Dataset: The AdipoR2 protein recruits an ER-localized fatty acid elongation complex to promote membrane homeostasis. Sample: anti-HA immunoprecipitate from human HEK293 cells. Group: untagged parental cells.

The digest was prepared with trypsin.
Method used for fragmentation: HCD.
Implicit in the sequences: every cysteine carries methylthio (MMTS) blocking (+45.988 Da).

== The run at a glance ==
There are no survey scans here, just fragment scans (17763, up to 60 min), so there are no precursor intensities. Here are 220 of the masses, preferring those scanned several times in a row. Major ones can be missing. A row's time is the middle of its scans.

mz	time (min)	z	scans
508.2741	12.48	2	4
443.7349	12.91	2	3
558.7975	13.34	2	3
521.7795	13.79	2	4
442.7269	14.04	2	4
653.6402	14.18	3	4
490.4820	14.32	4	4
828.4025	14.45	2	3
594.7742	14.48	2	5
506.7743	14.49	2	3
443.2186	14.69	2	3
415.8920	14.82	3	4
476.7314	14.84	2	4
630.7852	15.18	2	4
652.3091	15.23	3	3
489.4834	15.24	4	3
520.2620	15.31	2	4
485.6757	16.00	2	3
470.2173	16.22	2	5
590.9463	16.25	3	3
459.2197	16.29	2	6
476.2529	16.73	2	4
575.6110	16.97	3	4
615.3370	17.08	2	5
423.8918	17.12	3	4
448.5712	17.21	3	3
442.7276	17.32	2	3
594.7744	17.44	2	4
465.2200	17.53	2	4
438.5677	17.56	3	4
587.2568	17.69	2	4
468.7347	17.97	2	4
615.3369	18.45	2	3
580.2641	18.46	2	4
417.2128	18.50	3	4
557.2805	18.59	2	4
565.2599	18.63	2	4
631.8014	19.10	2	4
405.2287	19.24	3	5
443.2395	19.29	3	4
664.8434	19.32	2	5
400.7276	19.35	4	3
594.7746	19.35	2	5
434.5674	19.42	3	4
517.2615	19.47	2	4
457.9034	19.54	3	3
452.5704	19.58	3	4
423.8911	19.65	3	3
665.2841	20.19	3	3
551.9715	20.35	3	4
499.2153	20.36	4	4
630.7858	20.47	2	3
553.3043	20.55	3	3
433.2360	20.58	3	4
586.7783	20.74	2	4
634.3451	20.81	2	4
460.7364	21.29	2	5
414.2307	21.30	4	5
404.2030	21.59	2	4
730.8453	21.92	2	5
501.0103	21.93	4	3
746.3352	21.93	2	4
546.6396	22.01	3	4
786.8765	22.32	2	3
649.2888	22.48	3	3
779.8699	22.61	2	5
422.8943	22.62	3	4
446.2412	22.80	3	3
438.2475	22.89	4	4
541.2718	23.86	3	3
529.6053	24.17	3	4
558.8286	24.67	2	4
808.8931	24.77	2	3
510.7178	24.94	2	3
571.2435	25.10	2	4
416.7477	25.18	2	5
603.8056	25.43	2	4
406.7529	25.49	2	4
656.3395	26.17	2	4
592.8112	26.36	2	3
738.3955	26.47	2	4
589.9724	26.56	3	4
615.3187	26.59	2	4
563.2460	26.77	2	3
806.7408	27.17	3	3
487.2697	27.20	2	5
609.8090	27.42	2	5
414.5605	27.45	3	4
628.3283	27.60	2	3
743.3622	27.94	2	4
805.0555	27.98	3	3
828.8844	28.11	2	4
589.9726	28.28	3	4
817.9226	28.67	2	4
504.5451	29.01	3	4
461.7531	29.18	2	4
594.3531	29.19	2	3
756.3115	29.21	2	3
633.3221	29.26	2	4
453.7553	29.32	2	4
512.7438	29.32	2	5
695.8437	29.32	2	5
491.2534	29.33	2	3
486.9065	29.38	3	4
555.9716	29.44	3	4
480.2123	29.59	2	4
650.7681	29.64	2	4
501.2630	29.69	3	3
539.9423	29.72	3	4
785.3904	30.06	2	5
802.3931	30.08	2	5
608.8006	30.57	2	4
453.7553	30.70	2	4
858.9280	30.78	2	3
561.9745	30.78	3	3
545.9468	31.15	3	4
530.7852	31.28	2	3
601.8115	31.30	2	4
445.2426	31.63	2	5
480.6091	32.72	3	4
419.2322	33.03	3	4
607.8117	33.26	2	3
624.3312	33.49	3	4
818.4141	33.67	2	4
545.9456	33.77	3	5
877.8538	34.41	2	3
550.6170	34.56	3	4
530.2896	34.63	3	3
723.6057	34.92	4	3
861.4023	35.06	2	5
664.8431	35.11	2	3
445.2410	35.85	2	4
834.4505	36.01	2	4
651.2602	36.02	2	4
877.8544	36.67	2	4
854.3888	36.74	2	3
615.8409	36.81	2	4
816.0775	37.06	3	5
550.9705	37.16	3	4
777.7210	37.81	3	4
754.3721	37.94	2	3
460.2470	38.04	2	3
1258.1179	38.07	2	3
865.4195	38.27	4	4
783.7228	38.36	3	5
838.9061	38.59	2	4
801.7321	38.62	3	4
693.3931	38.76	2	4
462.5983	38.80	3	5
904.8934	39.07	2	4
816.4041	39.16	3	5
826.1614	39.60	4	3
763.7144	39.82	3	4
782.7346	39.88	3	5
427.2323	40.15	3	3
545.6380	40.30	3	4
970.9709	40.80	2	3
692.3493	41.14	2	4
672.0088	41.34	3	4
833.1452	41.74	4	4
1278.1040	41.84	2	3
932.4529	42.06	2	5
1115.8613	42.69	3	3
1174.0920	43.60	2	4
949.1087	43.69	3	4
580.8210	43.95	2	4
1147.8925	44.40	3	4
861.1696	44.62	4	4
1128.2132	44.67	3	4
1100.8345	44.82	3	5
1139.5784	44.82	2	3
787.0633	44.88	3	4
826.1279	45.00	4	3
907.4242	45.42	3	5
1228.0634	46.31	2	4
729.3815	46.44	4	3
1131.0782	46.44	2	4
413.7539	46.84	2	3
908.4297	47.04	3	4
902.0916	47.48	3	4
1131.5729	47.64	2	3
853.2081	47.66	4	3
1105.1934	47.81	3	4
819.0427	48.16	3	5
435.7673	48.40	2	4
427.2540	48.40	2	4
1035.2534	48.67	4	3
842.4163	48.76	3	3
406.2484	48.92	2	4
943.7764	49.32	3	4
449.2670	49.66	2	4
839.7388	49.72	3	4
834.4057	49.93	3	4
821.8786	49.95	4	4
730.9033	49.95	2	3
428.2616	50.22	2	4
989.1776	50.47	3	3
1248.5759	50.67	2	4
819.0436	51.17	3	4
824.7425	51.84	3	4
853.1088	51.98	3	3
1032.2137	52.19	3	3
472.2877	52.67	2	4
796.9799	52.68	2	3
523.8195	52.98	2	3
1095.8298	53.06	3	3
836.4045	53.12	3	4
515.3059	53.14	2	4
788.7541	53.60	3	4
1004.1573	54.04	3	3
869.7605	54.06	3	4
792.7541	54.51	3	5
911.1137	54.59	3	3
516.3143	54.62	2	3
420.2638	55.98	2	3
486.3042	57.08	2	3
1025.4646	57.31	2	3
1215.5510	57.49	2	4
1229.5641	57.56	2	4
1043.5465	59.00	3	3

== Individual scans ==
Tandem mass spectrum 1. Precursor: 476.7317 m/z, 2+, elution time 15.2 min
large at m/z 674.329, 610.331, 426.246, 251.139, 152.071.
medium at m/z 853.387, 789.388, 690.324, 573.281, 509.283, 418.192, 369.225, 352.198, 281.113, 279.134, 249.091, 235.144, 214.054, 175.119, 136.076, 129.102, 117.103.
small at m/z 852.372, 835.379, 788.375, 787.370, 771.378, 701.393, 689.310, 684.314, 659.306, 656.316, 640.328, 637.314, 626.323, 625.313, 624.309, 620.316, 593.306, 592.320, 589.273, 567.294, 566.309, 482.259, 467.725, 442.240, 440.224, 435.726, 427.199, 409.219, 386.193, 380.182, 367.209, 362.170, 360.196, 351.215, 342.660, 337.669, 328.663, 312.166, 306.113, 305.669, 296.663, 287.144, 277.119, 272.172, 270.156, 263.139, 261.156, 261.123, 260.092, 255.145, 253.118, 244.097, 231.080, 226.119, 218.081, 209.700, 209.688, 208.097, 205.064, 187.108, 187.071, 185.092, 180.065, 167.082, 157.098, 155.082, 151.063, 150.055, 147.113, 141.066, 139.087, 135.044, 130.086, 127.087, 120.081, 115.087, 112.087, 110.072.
Peak assignments:
y1	175.119
y2	272.172
y3	369.225
y4	426.246
y5	589.273
y6	690.324
y7	853.387
y7++	427.199
b2	263.139
y2-NH3	255.145
y3-H2O	351.215
y3-NH3	352.198
y4-NH3	409.219
y7-H2O	835.379
y7-H2O++	418.192
a2	235.144
precursor-H2O++	467.725
imm R-NH3	112.087
imm Y	136.076
Proposed sequence: VYTM(+31.99)GPPR (90%)

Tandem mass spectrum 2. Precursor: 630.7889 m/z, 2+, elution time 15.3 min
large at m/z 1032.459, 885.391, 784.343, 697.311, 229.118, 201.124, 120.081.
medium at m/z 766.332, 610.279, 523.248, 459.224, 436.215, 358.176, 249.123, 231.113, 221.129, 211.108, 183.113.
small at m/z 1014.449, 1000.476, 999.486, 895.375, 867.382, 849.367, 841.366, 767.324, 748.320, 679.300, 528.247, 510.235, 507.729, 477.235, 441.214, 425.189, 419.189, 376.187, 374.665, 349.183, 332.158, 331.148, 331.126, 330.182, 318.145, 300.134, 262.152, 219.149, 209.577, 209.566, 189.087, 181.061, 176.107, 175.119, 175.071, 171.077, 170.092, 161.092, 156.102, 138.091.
Peak assignments:
y1	175.119
y2	262.152
y3	349.183
y4	436.215
y5	523.248
y6	610.279
y7	697.311
y8	784.343
y9	885.391
y10	1032.459
b2	229.118
b3	376.187
b4	477.235
y3-NH3	332.158
y4-NH3	419.189
y7-H2O	679.300
y8-H2O	766.332
y8-NH3	767.324
y9-H2O	867.382
y10-H2O	1014.449
y10-H2O++	507.729
b2-H2O	211.108
b3-H2O	358.176
b4-H2O	459.224
a2	201.124
internal TS-CO	161.092
internal TS-H2O	171.077
internal SS	175.071
internal TS	189.087
internal FT-CO	221.129
internal FT-H2O	231.113
internal FT	249.123
imm F	120.081
Proposed sequence: EVFTSSSSSSSR (99%)

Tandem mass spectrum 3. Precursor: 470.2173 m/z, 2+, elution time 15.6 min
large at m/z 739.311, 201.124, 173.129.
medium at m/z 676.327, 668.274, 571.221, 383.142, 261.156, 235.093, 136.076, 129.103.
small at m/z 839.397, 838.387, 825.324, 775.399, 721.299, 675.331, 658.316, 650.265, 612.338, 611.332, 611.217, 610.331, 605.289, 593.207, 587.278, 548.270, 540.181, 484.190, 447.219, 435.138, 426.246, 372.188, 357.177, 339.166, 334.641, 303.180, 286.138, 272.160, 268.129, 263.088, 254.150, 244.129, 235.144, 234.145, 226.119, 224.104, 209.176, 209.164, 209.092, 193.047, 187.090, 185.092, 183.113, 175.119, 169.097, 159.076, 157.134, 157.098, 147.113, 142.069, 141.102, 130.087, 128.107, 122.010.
Peak assignments:
y1	147.113
y2	234.145
y3	383.142
y4	484.190
y5	571.221
y6	668.274
y6++	334.641
y7	739.311
y8	838.387
b2	201.124
b3	272.160
y1-H2O	129.103
y1-NH3	130.087
y6-H2O	650.265
y7-H2O	721.299
b2-H2O	183.113
b3-H2O	254.150
a2	173.129
internal AP-CO	141.102
internal PS-CO	157.098
internal AP	169.097
internal PS	185.092
internal PST-H2O	268.129
internal PST	286.138
internal APST	357.177
internal PSTC	435.138
y8 M+1	839.397
Proposed sequence: TVAPSTCSK (99%)

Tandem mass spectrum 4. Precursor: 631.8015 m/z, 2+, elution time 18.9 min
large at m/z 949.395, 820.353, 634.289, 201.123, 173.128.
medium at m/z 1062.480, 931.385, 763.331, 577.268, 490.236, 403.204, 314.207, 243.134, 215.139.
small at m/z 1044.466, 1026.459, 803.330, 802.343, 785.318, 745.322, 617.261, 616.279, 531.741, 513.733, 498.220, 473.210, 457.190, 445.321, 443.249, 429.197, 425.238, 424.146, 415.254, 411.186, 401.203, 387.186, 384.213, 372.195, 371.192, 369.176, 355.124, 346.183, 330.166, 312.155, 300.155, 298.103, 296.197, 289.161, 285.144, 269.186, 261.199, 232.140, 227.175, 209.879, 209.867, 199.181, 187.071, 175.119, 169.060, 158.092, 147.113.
Peak assignments:
y1	175.119
y2	232.140
y3	289.161
y4	346.183
y5	403.204
y6	490.236
y7	577.268
y8	634.289
y9	763.331
y10	820.353
y11	949.395
y12	1062.480
y12++	531.741
b2	201.123
b3	314.207
b4	443.249
y1-NH3	158.092
y6-NH3	473.210
y8-H2O	616.279
y8-NH3	617.261
y9-H2O	745.322
y10-H2O	802.343
y10-NH3	803.330
y11-H2O	931.385
y12-H2O	1044.466
b3-H2O	296.197
b4-H2O	425.238
a2	173.128
a4	415.254
internal EG-H2O	169.060
internal EG	187.071
internal LL-CO	199.181
internal LE-CO	215.139
internal LL	227.175
internal LE	243.134
internal LEG	300.155
internal LEGE	429.197
Proposed sequence: SLLEGEGSSGGGGR (99%)

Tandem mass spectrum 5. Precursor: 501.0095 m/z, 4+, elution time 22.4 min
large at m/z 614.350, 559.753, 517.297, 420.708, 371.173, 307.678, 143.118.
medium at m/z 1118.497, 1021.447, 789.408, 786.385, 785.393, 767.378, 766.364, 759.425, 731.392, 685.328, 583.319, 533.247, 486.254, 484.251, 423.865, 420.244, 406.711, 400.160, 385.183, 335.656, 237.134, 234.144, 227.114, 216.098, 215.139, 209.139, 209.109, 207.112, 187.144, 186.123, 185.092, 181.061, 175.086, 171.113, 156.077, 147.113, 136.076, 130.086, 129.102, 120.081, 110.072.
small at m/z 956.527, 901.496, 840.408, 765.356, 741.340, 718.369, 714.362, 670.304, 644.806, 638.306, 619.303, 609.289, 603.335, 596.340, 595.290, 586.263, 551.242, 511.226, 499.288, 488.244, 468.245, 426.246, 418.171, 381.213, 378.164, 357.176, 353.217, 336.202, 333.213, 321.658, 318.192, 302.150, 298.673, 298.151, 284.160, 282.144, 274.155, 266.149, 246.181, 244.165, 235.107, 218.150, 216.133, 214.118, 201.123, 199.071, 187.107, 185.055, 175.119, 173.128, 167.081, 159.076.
Peak assignments:
y1	147.113
y2	234.144
y3	333.213
y4	420.244
y5	517.297
y6	614.350
y6++	307.678
y13++	718.369
b2	171.113
b8	840.408
b8++	420.708
b12++	644.806
y1-H2O	129.102
y1-NH3	130.086
y2-H2O	216.133
y5-H2O	499.288
y6-H2O	596.340
y6-H2O++	298.673
a2	143.118
internal PSV-H2O	266.149
internal PPS	282.144
internal PSV	284.160
internal VYD	378.164
internal VPPS	381.213
internal PPSVS	468.245
internal PPSNH	533.247
internal PPSNHH	670.304
imm H	110.072
imm Y	136.076
Proposed sequence: GLPPSNHHAVYDVPPSVSK (99%)

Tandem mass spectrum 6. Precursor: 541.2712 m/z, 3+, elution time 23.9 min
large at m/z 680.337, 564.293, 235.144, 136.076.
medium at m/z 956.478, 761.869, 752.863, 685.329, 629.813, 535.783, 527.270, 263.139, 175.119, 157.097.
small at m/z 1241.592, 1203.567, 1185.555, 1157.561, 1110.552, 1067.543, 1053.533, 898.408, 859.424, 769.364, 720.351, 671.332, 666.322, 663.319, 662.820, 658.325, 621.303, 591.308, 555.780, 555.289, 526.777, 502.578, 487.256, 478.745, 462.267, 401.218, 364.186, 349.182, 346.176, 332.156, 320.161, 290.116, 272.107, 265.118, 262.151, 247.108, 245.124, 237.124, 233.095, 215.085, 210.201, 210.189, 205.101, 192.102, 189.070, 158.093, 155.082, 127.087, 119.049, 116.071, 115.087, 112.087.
Against scan 1, the neutral mass is about 669.34 Da heavier. The peaks in common include scan 1's b2 and y1. Shifted by that mass, divided by the ion's charge: scan 1's y7++ to 761.869 (y13++ here).
Peak assignments:
y1	175.119
y2	262.151
y3	349.182
y4	462.267
y5	591.308
y6	720.351
y8++	487.256
y9++	535.783
y10++	564.293
y11++	629.813
y12++	680.337
y13++	761.869
b2	263.139
b3	364.186
y1-NH3	158.093
y3-NH3	332.156
y7-NH3	859.424
y8-NH3	956.478
y8-NH3++	478.745
y9-NH3	1053.533
y9-H2O++	526.777
y9-NH3++	527.270
y10-NH3	1110.552
y10-H2O++	555.289
y10-NH3++	555.780
y11-NH3	1241.592
y11-NH3++	621.303
y12-H2O++	671.332
y13-H2O++	752.863
b3-H2O	346.176
a2	235.144
internal GP-CO	127.087
internal GP	155.082
internal MG	189.070
internal TM-CO	205.101
internal TM-H2O	215.085
internal TM	233.095
internal YT-CO	237.124
internal YT-H2O	247.108
internal YT	265.118
internal TMG-H2O	272.107
internal TMG	290.116
imm R-NH3	112.087
imm Y	136.076
Proposed sequence: VYTMGPPREELSSR (99%)

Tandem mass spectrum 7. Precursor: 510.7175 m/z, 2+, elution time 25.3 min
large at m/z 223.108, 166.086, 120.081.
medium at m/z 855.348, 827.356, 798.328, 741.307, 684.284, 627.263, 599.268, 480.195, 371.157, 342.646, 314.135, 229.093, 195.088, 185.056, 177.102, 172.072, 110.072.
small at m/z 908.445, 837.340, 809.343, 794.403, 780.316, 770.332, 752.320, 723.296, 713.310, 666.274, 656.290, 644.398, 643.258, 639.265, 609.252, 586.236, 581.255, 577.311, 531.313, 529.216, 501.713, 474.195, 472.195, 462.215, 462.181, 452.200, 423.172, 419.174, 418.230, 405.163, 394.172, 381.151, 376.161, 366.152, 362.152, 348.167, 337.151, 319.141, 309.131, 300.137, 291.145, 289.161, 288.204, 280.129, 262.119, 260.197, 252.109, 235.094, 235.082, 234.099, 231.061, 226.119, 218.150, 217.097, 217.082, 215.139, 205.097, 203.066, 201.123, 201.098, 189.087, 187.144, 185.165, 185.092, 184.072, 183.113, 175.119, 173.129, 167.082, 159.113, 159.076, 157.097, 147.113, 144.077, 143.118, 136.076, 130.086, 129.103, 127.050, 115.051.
Peak assignments:
y1	166.086
y2	223.108
y3	280.129
y4	337.151
y5	394.172
b2	195.088
b3	252.109
b4	309.131
b5	366.152
b6	423.172
b7	480.195
b8	627.263
b8++	314.135
b9	684.284
b9++	342.646
b10	741.307
b10++	371.157
b11	798.328
b12	855.348
y2-H2O	205.097
y3-H2O	262.119
y4-H2O	319.141
b3-H2O	234.099
b6-H2O	405.163
b7-H2O	462.181
b8-H2O	609.252
b9-H2O	666.274
b10-H2O	723.296
b10-H2O++	362.152
b11-H2O	780.316
b12-H2O	837.340
b12-H2O++	419.174
a7	452.200
a8	599.268
a9	656.290
a10	713.310
a11	770.332
a12	827.356
precursor-H2O++	501.713
internal GG	115.051
internal GGG	172.072
internal GGGG	229.093
imm H	110.072
imm F	120.081
Proposed sequence: HGGGGGGFGGGGF (99%)

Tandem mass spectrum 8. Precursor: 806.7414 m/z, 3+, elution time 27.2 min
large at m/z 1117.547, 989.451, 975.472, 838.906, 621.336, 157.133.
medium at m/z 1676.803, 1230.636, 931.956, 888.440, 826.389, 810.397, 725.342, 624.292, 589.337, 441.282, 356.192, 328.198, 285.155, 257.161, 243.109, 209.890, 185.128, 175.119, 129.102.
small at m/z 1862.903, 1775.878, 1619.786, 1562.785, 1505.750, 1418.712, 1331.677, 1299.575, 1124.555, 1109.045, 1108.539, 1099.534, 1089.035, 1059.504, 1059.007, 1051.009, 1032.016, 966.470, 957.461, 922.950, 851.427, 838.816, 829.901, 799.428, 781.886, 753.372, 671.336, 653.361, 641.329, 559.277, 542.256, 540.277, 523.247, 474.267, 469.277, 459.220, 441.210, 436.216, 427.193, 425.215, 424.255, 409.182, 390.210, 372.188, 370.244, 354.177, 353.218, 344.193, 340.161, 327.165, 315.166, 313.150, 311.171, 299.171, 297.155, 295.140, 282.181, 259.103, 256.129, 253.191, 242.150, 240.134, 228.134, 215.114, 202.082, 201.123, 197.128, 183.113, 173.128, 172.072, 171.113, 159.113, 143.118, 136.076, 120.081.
Peak assignments:
y1	175.119
y4	436.216
y5	523.247
y6	624.292
y7	725.342
y8	826.389
y9	989.451
y10	1117.547
y10++	559.277
y11	1230.636
y12	1331.677
y13	1418.712
y14	1505.750
y14++	753.372
y15++	781.886
y16	1619.786
y16++	810.397
y17	1676.803
y17++	838.906
y18	1775.878
y18++	888.440
y19	1862.903
y19++	931.956
y20++	975.472
y21++	1032.016
y23++	1089.035
b2	185.128
b3	242.150
b4	299.171
b5	356.192
b6	469.277
b10	799.428
y10-H2O	1099.534
y17-H2O++	829.901
y19-H2O++	922.950
y20-H2O++	966.470
y24-H2O++	1108.539
a2	157.133
a5	328.198
a6	441.282
internal IG-CO	143.118
internal IG	171.113
internal GGG	172.072
internal LS-CO	173.128
internal LS-H2O	183.113
internal LS	201.123
internal GGS	202.082
internal IGG	228.134
internal GGGS	259.103
internal IGGG	285.155
internal GGLS	315.166
imm Y	136.076
Proposed sequence: AIGGGLSSVGGGSSTIKYTTTSSSSR (99%)

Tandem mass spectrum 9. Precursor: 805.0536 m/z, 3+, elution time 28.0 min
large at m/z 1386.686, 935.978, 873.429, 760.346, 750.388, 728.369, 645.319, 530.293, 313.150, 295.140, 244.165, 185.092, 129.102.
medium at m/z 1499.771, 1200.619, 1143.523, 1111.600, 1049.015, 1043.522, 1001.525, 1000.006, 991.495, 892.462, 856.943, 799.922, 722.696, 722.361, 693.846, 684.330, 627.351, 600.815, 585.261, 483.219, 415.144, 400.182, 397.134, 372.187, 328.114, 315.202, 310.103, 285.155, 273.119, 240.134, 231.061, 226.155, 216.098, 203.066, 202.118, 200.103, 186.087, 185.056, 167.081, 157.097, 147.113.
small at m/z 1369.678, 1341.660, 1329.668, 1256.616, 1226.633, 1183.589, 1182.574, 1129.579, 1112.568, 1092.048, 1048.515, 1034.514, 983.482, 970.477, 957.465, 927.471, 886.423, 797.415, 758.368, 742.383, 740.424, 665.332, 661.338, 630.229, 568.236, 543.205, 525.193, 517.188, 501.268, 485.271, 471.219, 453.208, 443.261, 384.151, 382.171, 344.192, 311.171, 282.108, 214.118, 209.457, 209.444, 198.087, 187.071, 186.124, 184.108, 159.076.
Peak assignments:
y1	147.113
y2	244.165
y3	315.202
y4	443.261
y5	530.293
y6	645.319
y7	760.346
y8	873.429
y9	1001.525
y9++	501.268
y10	1129.579
y11	1200.619
y11++	600.815
y12	1329.668
y12++	665.332
y13	1386.686
y13++	693.846
y14	1499.771
y14++	750.388
y15++	799.922
y16++	856.943
y17++	892.462
y18++	935.978
y19++	1000.006
y20++	1043.522
y21++	1092.048
y21+++	728.369
b2	231.061
b3	328.114
b4	415.144
b5	543.205
y1-H2O	129.102
y2-H2O	226.155
y11-NH3	1183.589
y18-NH3++	927.471
y19-NH3++	991.495
y20-H2O++	1034.514
b3-H2O	310.103
b4-H2O	397.134
b5-H2O	525.193
a2	203.066
internal PS-CO	157.097
internal SA	159.076
internal PS-H2O	167.081
internal PS	185.092
internal AN	186.087
internal NV-CO	186.124
internal GE	187.071
internal SQ-H2O	198.087
internal AQ	200.103
internal NV	214.118
internal SQ	216.098
internal SAN	273.119
internal ANV	285.155
internal PSQ-H2O	295.140
internal PSQ	313.150
internal SANV	372.187
internal PSQS	400.182
internal PSQSA	471.219
internal QKLN(+0.98)	485.271
internal PSQSAN	585.261
Proposed sequence: DDPSQSANVLGEAQKLN(+0.98)DSQAPK (99%)

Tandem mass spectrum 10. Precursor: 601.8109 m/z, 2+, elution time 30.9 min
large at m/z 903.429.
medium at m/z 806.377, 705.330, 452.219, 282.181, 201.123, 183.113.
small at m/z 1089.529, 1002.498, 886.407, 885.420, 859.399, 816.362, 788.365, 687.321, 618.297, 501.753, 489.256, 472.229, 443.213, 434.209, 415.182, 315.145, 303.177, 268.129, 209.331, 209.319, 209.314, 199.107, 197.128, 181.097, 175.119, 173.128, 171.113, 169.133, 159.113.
Peak assignments:
y1	175.119
y2	303.177
y3	489.256
y4	618.297
y5	705.330
y6	806.377
y7	903.429
y7++	452.219
y8	1002.498
y8++	501.753
y9	1089.529
b2	201.123
y3-NH3	472.229
y5-H2O	687.321
y6-H2O	788.365
y7-H2O	885.420
y7-NH3	886.407
y7-H2O++	443.213
b2-H2O	183.113
b3-H2O	282.181
a2	173.128
internal VP-CO	169.133
internal PT-CO	171.113
internal PT-H2O	181.097
internal VP	197.128
internal PT	199.107
internal WQ	315.145
internal PTSE	415.182
Proposed sequence: LSVPTSEWQR (99%)

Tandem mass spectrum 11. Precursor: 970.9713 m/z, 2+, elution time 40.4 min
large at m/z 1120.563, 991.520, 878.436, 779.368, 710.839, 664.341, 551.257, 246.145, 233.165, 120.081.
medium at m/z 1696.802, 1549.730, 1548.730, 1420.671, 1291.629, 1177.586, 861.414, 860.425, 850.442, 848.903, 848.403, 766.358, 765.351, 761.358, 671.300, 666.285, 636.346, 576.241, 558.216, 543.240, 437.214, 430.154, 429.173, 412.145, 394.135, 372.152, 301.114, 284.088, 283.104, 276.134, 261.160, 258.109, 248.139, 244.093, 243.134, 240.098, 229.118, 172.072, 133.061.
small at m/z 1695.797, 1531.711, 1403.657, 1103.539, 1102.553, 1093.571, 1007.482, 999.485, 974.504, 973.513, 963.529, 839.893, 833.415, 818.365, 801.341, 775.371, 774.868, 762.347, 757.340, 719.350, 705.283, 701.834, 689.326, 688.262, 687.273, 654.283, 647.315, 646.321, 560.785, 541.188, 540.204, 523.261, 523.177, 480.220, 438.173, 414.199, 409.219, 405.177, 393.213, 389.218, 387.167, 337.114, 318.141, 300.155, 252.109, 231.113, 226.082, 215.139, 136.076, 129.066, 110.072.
Peak assignments:
y1	133.061
y2	246.145
y3	393.213
b3	300.155
b4	437.214
b5	551.257
b6	664.341
b7	779.368
b8	878.436
b9	991.520
b10	1120.563
b10++	560.785
b11	1177.586
b12	1291.629
b12++	646.321
b13	1420.671
b13++	710.839
b14	1548.730
b14++	774.868
b15	1695.797
b15++	848.403
y2-NH3	229.118
b6-NH3	647.315
b7-H2O	761.358
b7-NH3	762.347
b8-H2O	860.425
b8-NH3	861.414
b9-H2O	973.513
b10-H2O	1102.553
b10-NH3	1103.539
b13-H2O++	701.834
b14-NH3	1531.711
b14-NH3++	766.358
b15-NH3++	839.893
a4	409.219
a5	523.261
a6	636.346
a8	850.442
a9	963.529
internal GN	172.072
internal LE-CO	215.139
internal NE-H2O	226.082
internal FI-CO	233.165
internal EQ-H2O	240.098
internal LE	243.134
internal NE	244.093
internal QF-CO	248.139
internal HN	252.109
internal EQ	258.109
internal FI	261.160
internal QF	276.134
internal EGN-H2O	283.104
internal EGN	301.114
internal NEQ	372.152
internal EQF-H2O	387.167
internal QFI	389.218
internal EQF	405.177
internal LEGN	414.199
internal GNEQ	429.173
internal EGNE	430.154
internal GEHN	438.173
internal HNID	480.220
imm H	110.072
imm F	120.081
b14++ M+1	775.371
b15++ M+1	848.903
b14 M+1	1549.730
b15 M+1	1696.802
Proposed sequence: LGEHNIDVLEGNEQFIN (99%)

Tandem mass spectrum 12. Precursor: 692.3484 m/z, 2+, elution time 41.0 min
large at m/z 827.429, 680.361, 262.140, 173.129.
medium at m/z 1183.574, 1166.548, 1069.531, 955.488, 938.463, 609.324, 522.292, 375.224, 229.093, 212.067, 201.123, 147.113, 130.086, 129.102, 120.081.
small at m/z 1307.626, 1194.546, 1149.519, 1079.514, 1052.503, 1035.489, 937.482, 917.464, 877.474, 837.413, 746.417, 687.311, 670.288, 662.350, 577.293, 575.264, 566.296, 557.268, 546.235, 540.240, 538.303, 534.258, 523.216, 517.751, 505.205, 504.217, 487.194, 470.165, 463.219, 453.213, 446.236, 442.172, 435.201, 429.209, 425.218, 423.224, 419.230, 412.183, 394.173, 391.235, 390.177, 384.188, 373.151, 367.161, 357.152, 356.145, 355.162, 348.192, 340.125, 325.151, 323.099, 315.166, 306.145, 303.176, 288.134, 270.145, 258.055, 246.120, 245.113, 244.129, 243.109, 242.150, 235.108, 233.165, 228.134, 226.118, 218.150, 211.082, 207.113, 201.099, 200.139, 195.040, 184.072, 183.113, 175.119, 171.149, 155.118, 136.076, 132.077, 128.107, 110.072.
Peak assignments:
y1	147.113
y2	262.140
y3	375.224
y4	522.292
y5	609.324
y6	680.361
y7	827.429
y8	955.488
y9	1069.531
y10	1183.574
b2	201.123
b3	315.166
b4	429.209
b5	557.268
y1-H2O	129.102
y1-NH3	130.086
y2-H2O	244.129
y2-NH3	245.113
y6-H2O	662.350
y8-H2O	937.482
y8-NH3	938.463
y9-NH3	1052.503
y10-NH3	1166.548
b2-H2O	183.113
b4-NH3	412.183
b5-NH3	540.240
b6-NH3	687.311
a2	173.129
internal LN-CO	200.139
internal NN-CO	201.099
internal SF-CO	207.113
internal LN	228.134
internal NN	229.093
internal SF	235.108
internal NQ	243.109
internal FAS-H2O	288.134
internal FAS	306.145
internal SFI	348.192
internal NNQ	357.152
internal NQF	390.177
internal ASFI	419.230
internal FASF	453.213
internal SFID	463.219
internal NNQF	504.217
imm F	120.081
Proposed sequence: SLNNQFASFIDK (99%)

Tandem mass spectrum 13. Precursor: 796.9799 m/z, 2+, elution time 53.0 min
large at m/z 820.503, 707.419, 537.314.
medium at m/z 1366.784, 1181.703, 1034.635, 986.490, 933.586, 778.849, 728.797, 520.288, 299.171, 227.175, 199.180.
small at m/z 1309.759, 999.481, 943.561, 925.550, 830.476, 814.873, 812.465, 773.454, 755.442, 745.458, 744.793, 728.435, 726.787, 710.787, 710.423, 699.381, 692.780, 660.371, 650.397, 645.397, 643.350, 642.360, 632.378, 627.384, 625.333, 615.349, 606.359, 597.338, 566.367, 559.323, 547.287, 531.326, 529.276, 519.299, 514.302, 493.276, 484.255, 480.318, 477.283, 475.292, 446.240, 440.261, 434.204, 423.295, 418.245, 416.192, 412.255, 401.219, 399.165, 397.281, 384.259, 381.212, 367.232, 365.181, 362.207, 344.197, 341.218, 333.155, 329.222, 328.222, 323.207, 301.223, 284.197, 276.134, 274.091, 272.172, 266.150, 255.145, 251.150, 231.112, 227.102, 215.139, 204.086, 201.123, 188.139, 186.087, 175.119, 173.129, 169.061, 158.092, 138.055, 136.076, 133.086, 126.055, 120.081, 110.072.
Peak assignments:
y1	175.119
y2	272.172
y4	440.261
y5	537.314
y6	650.397
y7	707.419
y8	820.503
y9	933.586
y10	1034.635
y11	1181.703
y12	1309.759
y13	1366.784
b2	227.175
b3	284.197
b4	412.255
b5	559.323
b6	660.371
b7	773.454
b9	943.561
y1-NH3	158.092
y2-NH3	255.145
y5-NH3	520.288
b6-H2O	642.360
b6-NH3	643.350
b7-H2O	755.442
b9-H2O	925.550
a2	199.180
a4	384.259
a5	531.326
a6	632.378
a7	745.458
internal GQ	186.087
internal TL	215.139
internal PPA	266.150
internal QF	276.134
internal LGQ	299.171
internal TLI	328.222
internal GQF	333.155
internal FTL-H2O	344.197
internal FTL	362.207
internal LIGI	397.281
internal GQFT	434.204
internal LGQF	446.240
internal FTLI	475.292
imm F	120.081
Proposed sequence: LLGQFTLIGIPPAPR (99%)

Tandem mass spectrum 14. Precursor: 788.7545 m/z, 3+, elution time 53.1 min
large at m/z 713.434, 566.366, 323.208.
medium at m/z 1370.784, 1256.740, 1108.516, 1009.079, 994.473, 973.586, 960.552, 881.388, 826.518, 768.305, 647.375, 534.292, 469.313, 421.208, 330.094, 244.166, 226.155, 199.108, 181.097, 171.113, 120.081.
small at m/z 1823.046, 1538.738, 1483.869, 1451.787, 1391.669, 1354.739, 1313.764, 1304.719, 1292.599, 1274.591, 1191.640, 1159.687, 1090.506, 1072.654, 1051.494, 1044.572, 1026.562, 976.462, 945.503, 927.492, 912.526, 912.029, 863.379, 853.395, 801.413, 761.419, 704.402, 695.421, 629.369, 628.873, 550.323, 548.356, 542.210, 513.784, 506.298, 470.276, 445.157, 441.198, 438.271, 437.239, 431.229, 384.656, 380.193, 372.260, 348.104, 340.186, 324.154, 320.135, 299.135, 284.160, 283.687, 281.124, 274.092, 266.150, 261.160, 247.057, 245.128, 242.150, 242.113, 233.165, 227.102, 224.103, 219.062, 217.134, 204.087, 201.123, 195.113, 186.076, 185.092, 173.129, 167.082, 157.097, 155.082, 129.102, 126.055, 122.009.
Peak assignments:
y2	244.166
y3	372.260
y4	469.313
y5	566.366
y5++	283.687
y6	713.434
y7	826.518
y8	973.586
y9	1072.654
y10	1159.687
y11	1256.740
y11++	628.873
y12	1313.764
y13	1370.784
y14	1483.869
y17	1823.046
y17++	912.029
y18++	960.552
y19++	1009.079
b2	199.108
b3	348.104
b4	445.157
b5	542.210
b7	768.305
b8	881.388
b9	994.473
b10	1051.494
b11	1108.516
b13	1292.599
b14	1391.669
b15	1538.738
y1-H2O	129.102
y2-H2O	226.155
b2-H2O	181.097
b3-H2O	330.094
b8-H2O	863.379
b9-H2O	976.462
b11-H2O	1090.506
b13-H2O	1274.591
a2	171.113
a8	853.395
internal GP	155.082
internal PS-CO	157.097
internal PS-H2O	167.082
internal PS	185.092
internal PP	195.113
internal FP-CO	217.134
internal CP-CO	219.062
internal GPS-H2O	224.103
internal PE	227.102
internal FI-CO	233.165
internal GPS	242.113
internal FP	245.128
internal CP	247.057
internal FI	261.160
internal PSV-H2O	266.150
internal PSV	284.160
internal GGPS	299.135
internal PPK	323.208
internal PPE	324.154
internal PEL	340.186
internal PPPE	421.208
internal PSVF	431.229
internal PPEL	437.239
internal FPPK	470.276
internal PPPEL	534.292
internal PPELL	550.323
internal PPPELL	647.375
imm F	120.081
y11++ M+1	629.369
y17++ M+1	912.526
Proposed sequence: PTCPPPELLGGPSVFIFPPKPK (99%)

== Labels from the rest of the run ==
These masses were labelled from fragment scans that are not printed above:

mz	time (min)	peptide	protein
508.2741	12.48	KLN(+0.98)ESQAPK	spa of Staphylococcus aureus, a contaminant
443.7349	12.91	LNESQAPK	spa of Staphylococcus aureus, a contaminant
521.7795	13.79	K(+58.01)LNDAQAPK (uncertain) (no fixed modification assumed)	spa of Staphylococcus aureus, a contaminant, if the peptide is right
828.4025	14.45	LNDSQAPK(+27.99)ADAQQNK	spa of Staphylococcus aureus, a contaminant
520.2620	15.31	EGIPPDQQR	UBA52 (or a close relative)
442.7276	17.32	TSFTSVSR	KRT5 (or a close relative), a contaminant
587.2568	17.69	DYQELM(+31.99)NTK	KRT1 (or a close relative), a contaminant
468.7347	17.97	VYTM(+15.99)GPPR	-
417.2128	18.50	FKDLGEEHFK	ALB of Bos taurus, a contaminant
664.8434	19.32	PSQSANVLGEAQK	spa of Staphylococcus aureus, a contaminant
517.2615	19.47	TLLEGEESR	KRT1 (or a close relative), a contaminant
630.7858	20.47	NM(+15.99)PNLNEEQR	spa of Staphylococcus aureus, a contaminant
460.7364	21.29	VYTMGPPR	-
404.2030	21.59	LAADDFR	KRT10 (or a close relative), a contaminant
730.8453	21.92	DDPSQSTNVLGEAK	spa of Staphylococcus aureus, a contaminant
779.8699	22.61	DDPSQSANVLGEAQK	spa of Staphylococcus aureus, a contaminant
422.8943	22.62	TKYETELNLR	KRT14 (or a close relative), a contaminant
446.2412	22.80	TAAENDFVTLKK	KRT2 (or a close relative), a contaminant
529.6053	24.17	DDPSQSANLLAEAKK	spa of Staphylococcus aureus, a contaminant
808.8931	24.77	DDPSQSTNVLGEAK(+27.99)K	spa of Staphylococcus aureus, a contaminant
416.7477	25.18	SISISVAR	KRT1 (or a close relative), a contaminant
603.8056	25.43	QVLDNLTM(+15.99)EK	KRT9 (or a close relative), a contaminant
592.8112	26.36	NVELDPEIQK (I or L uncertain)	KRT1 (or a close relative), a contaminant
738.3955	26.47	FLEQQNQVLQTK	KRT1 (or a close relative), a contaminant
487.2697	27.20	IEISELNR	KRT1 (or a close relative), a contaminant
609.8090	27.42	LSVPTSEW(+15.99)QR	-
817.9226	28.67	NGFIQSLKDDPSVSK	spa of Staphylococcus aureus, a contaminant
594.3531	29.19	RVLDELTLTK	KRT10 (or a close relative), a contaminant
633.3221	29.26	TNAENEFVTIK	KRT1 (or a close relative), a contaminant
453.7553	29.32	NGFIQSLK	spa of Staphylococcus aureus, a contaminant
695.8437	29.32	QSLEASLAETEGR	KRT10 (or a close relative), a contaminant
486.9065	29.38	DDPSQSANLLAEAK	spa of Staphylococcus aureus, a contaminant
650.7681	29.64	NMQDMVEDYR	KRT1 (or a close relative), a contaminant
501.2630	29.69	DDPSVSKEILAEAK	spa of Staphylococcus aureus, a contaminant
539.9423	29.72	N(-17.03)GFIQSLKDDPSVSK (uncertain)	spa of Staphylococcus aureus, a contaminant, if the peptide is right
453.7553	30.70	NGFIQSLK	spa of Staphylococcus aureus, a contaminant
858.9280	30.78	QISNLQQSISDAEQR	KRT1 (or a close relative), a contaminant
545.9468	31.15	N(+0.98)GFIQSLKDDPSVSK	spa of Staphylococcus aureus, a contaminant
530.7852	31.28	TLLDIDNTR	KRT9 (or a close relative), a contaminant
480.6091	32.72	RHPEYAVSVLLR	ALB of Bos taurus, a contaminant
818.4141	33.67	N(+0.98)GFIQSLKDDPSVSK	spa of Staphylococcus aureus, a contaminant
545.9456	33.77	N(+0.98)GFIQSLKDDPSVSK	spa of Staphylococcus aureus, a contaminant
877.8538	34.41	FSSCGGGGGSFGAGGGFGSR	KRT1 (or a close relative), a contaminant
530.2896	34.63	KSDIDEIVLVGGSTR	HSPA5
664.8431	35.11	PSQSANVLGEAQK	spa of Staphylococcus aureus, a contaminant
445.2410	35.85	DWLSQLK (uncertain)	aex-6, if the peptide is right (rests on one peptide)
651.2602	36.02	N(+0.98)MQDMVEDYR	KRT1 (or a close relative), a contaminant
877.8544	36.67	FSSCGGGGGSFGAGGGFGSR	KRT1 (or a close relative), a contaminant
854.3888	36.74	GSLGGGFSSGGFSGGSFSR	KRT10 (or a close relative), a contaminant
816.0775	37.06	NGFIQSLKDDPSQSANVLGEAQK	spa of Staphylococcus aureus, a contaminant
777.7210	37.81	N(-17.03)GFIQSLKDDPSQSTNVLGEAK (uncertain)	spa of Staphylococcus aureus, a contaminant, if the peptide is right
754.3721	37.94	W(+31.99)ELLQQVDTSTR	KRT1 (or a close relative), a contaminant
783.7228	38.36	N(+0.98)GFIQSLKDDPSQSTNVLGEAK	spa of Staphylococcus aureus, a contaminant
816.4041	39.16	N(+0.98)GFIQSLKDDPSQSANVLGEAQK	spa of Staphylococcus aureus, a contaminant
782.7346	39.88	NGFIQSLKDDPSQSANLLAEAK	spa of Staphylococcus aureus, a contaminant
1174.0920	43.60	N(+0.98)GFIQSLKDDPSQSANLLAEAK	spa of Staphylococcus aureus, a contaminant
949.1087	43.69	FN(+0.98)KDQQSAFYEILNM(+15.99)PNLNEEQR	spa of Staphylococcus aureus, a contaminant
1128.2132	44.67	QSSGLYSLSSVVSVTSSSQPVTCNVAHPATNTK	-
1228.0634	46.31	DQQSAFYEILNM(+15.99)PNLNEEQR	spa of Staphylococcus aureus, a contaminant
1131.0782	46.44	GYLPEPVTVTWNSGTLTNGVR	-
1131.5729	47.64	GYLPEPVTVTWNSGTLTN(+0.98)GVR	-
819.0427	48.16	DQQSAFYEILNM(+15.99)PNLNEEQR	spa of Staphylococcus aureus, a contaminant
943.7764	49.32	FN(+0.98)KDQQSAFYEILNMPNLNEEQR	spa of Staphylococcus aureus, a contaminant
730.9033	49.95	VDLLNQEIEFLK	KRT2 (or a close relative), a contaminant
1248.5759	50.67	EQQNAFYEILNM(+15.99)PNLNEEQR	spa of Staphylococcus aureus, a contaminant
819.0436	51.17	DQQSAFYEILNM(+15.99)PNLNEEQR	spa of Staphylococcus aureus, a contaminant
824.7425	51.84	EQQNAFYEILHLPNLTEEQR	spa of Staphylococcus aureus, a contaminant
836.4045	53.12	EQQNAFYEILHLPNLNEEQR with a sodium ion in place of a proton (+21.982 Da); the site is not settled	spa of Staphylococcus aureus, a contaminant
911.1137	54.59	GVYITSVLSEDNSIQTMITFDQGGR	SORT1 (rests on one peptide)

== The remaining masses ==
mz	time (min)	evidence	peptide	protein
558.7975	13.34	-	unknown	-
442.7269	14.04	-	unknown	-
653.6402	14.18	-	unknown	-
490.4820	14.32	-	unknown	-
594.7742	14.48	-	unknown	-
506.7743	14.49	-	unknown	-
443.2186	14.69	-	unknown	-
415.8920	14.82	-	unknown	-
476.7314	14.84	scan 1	VYTM(+31.99)GPPR	-
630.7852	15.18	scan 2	EVFTSSSSSSSR	KRT16 (or a close relative), a contaminant
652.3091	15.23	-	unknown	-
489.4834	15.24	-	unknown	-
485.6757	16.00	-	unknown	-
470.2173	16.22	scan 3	TVAPSTCSK	-
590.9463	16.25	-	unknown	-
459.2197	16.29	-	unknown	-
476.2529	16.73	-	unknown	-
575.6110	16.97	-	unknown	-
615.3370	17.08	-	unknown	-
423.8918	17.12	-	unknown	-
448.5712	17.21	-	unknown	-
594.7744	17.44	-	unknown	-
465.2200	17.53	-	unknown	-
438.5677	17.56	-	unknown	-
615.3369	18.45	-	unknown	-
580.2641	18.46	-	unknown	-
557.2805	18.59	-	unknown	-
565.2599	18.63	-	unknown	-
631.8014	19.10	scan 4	SLLEGEGSSGGGGR	KRT10 (or a close relative), a contaminant
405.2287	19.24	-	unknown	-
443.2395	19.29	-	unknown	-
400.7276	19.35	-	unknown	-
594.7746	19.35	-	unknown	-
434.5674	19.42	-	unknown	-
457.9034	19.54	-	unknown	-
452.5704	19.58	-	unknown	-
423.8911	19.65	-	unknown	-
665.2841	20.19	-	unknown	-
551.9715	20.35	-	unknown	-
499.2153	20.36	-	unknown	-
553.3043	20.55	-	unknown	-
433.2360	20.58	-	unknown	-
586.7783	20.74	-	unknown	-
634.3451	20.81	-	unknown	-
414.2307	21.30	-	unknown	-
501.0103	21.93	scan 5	GLPPSNHHAVYDVPPSVSK	BCAR1
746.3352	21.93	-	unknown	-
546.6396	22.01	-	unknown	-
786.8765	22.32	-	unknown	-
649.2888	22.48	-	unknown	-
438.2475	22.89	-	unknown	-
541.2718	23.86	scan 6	VYTMGPPREELSSR	-
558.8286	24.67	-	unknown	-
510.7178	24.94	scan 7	HGGGGGGFGGGGF	KRT2 (or a close relative), a contaminant
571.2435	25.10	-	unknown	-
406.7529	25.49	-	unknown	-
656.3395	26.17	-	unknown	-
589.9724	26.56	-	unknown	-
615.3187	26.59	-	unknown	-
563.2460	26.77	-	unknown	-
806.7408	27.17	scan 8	AIGGGLSSVGGGSSTIKYTTTSSSSR	KRT6A (or a close relative), a contaminant
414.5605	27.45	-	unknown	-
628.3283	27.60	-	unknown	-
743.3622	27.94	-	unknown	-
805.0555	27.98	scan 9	DDPSQSANVLGEAQKLN(+0.98)DSQAPK	spa of Staphylococcus aureus, a contaminant
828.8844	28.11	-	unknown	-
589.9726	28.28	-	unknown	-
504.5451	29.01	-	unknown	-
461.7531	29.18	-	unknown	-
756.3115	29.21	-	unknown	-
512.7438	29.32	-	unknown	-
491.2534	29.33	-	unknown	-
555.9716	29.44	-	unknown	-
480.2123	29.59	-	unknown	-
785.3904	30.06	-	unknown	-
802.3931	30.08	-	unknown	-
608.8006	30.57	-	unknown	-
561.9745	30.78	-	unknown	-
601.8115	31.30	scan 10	LSVPTSEWQR	-
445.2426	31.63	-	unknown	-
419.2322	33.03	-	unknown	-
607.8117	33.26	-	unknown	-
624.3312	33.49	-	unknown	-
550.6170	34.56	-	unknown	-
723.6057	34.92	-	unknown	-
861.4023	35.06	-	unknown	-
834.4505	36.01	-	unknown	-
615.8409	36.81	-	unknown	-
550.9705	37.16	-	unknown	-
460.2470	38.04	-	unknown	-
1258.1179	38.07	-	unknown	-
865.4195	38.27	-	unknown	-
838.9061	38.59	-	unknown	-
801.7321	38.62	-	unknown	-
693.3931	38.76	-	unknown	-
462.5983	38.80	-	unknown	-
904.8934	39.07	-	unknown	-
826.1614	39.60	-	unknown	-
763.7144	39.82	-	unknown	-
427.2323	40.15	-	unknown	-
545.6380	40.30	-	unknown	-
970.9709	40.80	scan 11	LGEHNIDVLEGNEQFIN	Trypsin (P00761) of Sus scrofa, a contaminant
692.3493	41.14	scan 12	SLNNQFASFIDK	KRT1 (or a close relative), a contaminant
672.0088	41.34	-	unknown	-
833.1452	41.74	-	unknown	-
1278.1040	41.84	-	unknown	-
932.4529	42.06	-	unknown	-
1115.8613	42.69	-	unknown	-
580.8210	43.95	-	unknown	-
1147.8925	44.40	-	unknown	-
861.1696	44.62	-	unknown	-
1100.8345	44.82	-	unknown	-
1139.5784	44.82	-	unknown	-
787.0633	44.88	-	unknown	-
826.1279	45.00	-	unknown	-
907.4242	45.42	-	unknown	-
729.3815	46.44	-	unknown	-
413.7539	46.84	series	probably a PEG-type polymer or detergent, one of a series 44.026 Da apart in neutral mass	-
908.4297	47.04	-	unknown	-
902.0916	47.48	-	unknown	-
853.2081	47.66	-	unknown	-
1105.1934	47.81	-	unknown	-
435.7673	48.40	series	probably a PEG-type polymer or detergent, one of a series 44.026 Da apart in neutral mass	-
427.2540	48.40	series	probably a PEG-type polymer or detergent, one of a series 44.026 Da apart in neutral mass	-
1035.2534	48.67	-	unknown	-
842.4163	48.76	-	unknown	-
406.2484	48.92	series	probably a PEG-type polymer or detergent, one of a series 44.026 Da apart in neutral mass	-
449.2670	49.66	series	probably a PEG-type polymer or detergent, one of a series 44.026 Da apart in neutral mass	-
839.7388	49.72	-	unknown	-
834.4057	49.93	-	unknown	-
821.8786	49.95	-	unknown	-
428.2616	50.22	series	probably a PEG-type polymer or detergent, one of a series 44.026 Da apart in neutral mass	-
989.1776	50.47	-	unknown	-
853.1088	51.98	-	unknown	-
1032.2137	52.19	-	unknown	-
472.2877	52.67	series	probably a PEG-type polymer or detergent, one of a series 44.026 Da apart in neutral mass	-
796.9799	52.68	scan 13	LLGQFTLIGIPPAPR	HSPA9
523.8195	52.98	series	probably a PEG-type polymer or detergent, one of a series 44.026 Da apart in neutral mass	-
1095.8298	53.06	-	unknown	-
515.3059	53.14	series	probably a PEG-type polymer or detergent, one of a series 44.026 Da apart in neutral mass	-
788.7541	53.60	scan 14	PTCPPPELLGGPSVFIFPPKPK	-
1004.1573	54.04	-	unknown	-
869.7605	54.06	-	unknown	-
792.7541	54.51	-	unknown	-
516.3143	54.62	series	probably a PEG-type polymer or detergent, one of a series 44.026 Da apart in neutral mass	-
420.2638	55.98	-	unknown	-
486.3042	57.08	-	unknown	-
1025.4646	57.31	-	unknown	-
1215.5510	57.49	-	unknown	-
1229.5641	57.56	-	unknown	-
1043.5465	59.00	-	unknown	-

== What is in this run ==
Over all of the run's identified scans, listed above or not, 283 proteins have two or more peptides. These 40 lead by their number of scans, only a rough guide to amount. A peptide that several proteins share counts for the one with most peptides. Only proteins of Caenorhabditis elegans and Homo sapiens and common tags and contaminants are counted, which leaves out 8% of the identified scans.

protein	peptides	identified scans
Immunoglobulin G-binding protein A (spa, P38507, Staphylococcus aureus), a common contaminant	150	855
Keratin, type II cytoskeletal 1 (KRT1, P04264), a common contaminant	84	260
Keratin, type I cytoskeletal 10 (KRT10, P13645), a common contaminant	57	173
Keratin, type I cytoskeletal 9 (KRT9, P35527), a common contaminant	58	170
Keratin, type II cytoskeletal 2 epidermal (KRT2, P35908), a common contaminant	63	139
Albumin (ALB, P02769, Bos taurus), a common contaminant	50	107
Trypsin (P00761, Sus scrofa), a common contaminant	25	98
Keratin, type I cytoskeletal 14 (KRT14, P02533), a common contaminant	38	97
Heat shock 70 kDa protein 1A (HSPA1A, P0DMV8)	39	95
Desmoplakin (DSP, P15924)	84	94
Keratin, type II cytoskeletal 5 (KRT5, P13647), a common contaminant	36	71
Keratin, type II cytoskeletal 6A (KRT6A, P02538), a common contaminant	27	59
Keratin, type I cytoskeletal 16 (KRT16, P08779), a common contaminant	26	53
Albumin (ALB, P02768)	35	51
Breast cancer anti-estrogen resistance protein 1 (BCAR1, P56945)	32	49
Stress-70 protein, mitochondrial (HSPA9, P38646)	32	48
Heat shock cognate 71 kDa protein (HSPA8, P11142)	24	44
Endoplasmic reticulum chaperone BiP (HSPA5, P11021)	23	40
Junction plakoglobin (JUP, P14923)	26	38
Hornerin (HRNR, Q86YZ3), a common contaminant	26	38
Serpin B3 (SERPINB3, P29508)	22	34
Keratin, type I cytoskeletal 17 (KRT17, Q04695), a common contaminant	19	30
Desmoglein-1 (DSG1, Q02413), a common contaminant	20	28
Actin, cytoplasmic 2 (ACTG1, P63261)	17	28
Filaggrin-2 (FLG2, Q5D862), a common contaminant	21	27
Filaggrin (FLG, P20930), a common contaminant	21	25
Protein S100-A7 (S100A7, P31151)	8	25
Protein S100-A9 (S100A9, P06702)	7	25
Keratin, type II cuticular Hb4 (KRT84, Q9NSB2), a common contaminant	18	24
Protein S100-A8 (S100A8, P05109)	7	21
Heat shock protein HSP 90-beta (HSP90AB1, P08238)	17	20
Keratin, type II cytoskeletal 1b (KRT77, Q7Z794), a common contaminant	15	20
Lactotransferrin (LTF, P02788)	19	19
Protein-glutamine gamma-glutamyltransferase E (TGM3, Q08188)	17	19
Glyceraldehyde-3-phosphate dehydrogenase (GAPDH, P04406)	11	19
Annexin A2 (ANXA2, P07355)	14	17
14-3-3 protein sigma (SFN, P31947)	11	17
Keratin, type II cytoskeletal 78 (KRT78, Q8N1N4), a common contaminant	15	16
Keratin, type I cuticular Ha6 (KRT36, O76013), a common contaminant	14	16
Cathepsin D (CTSD, P07339)	11	16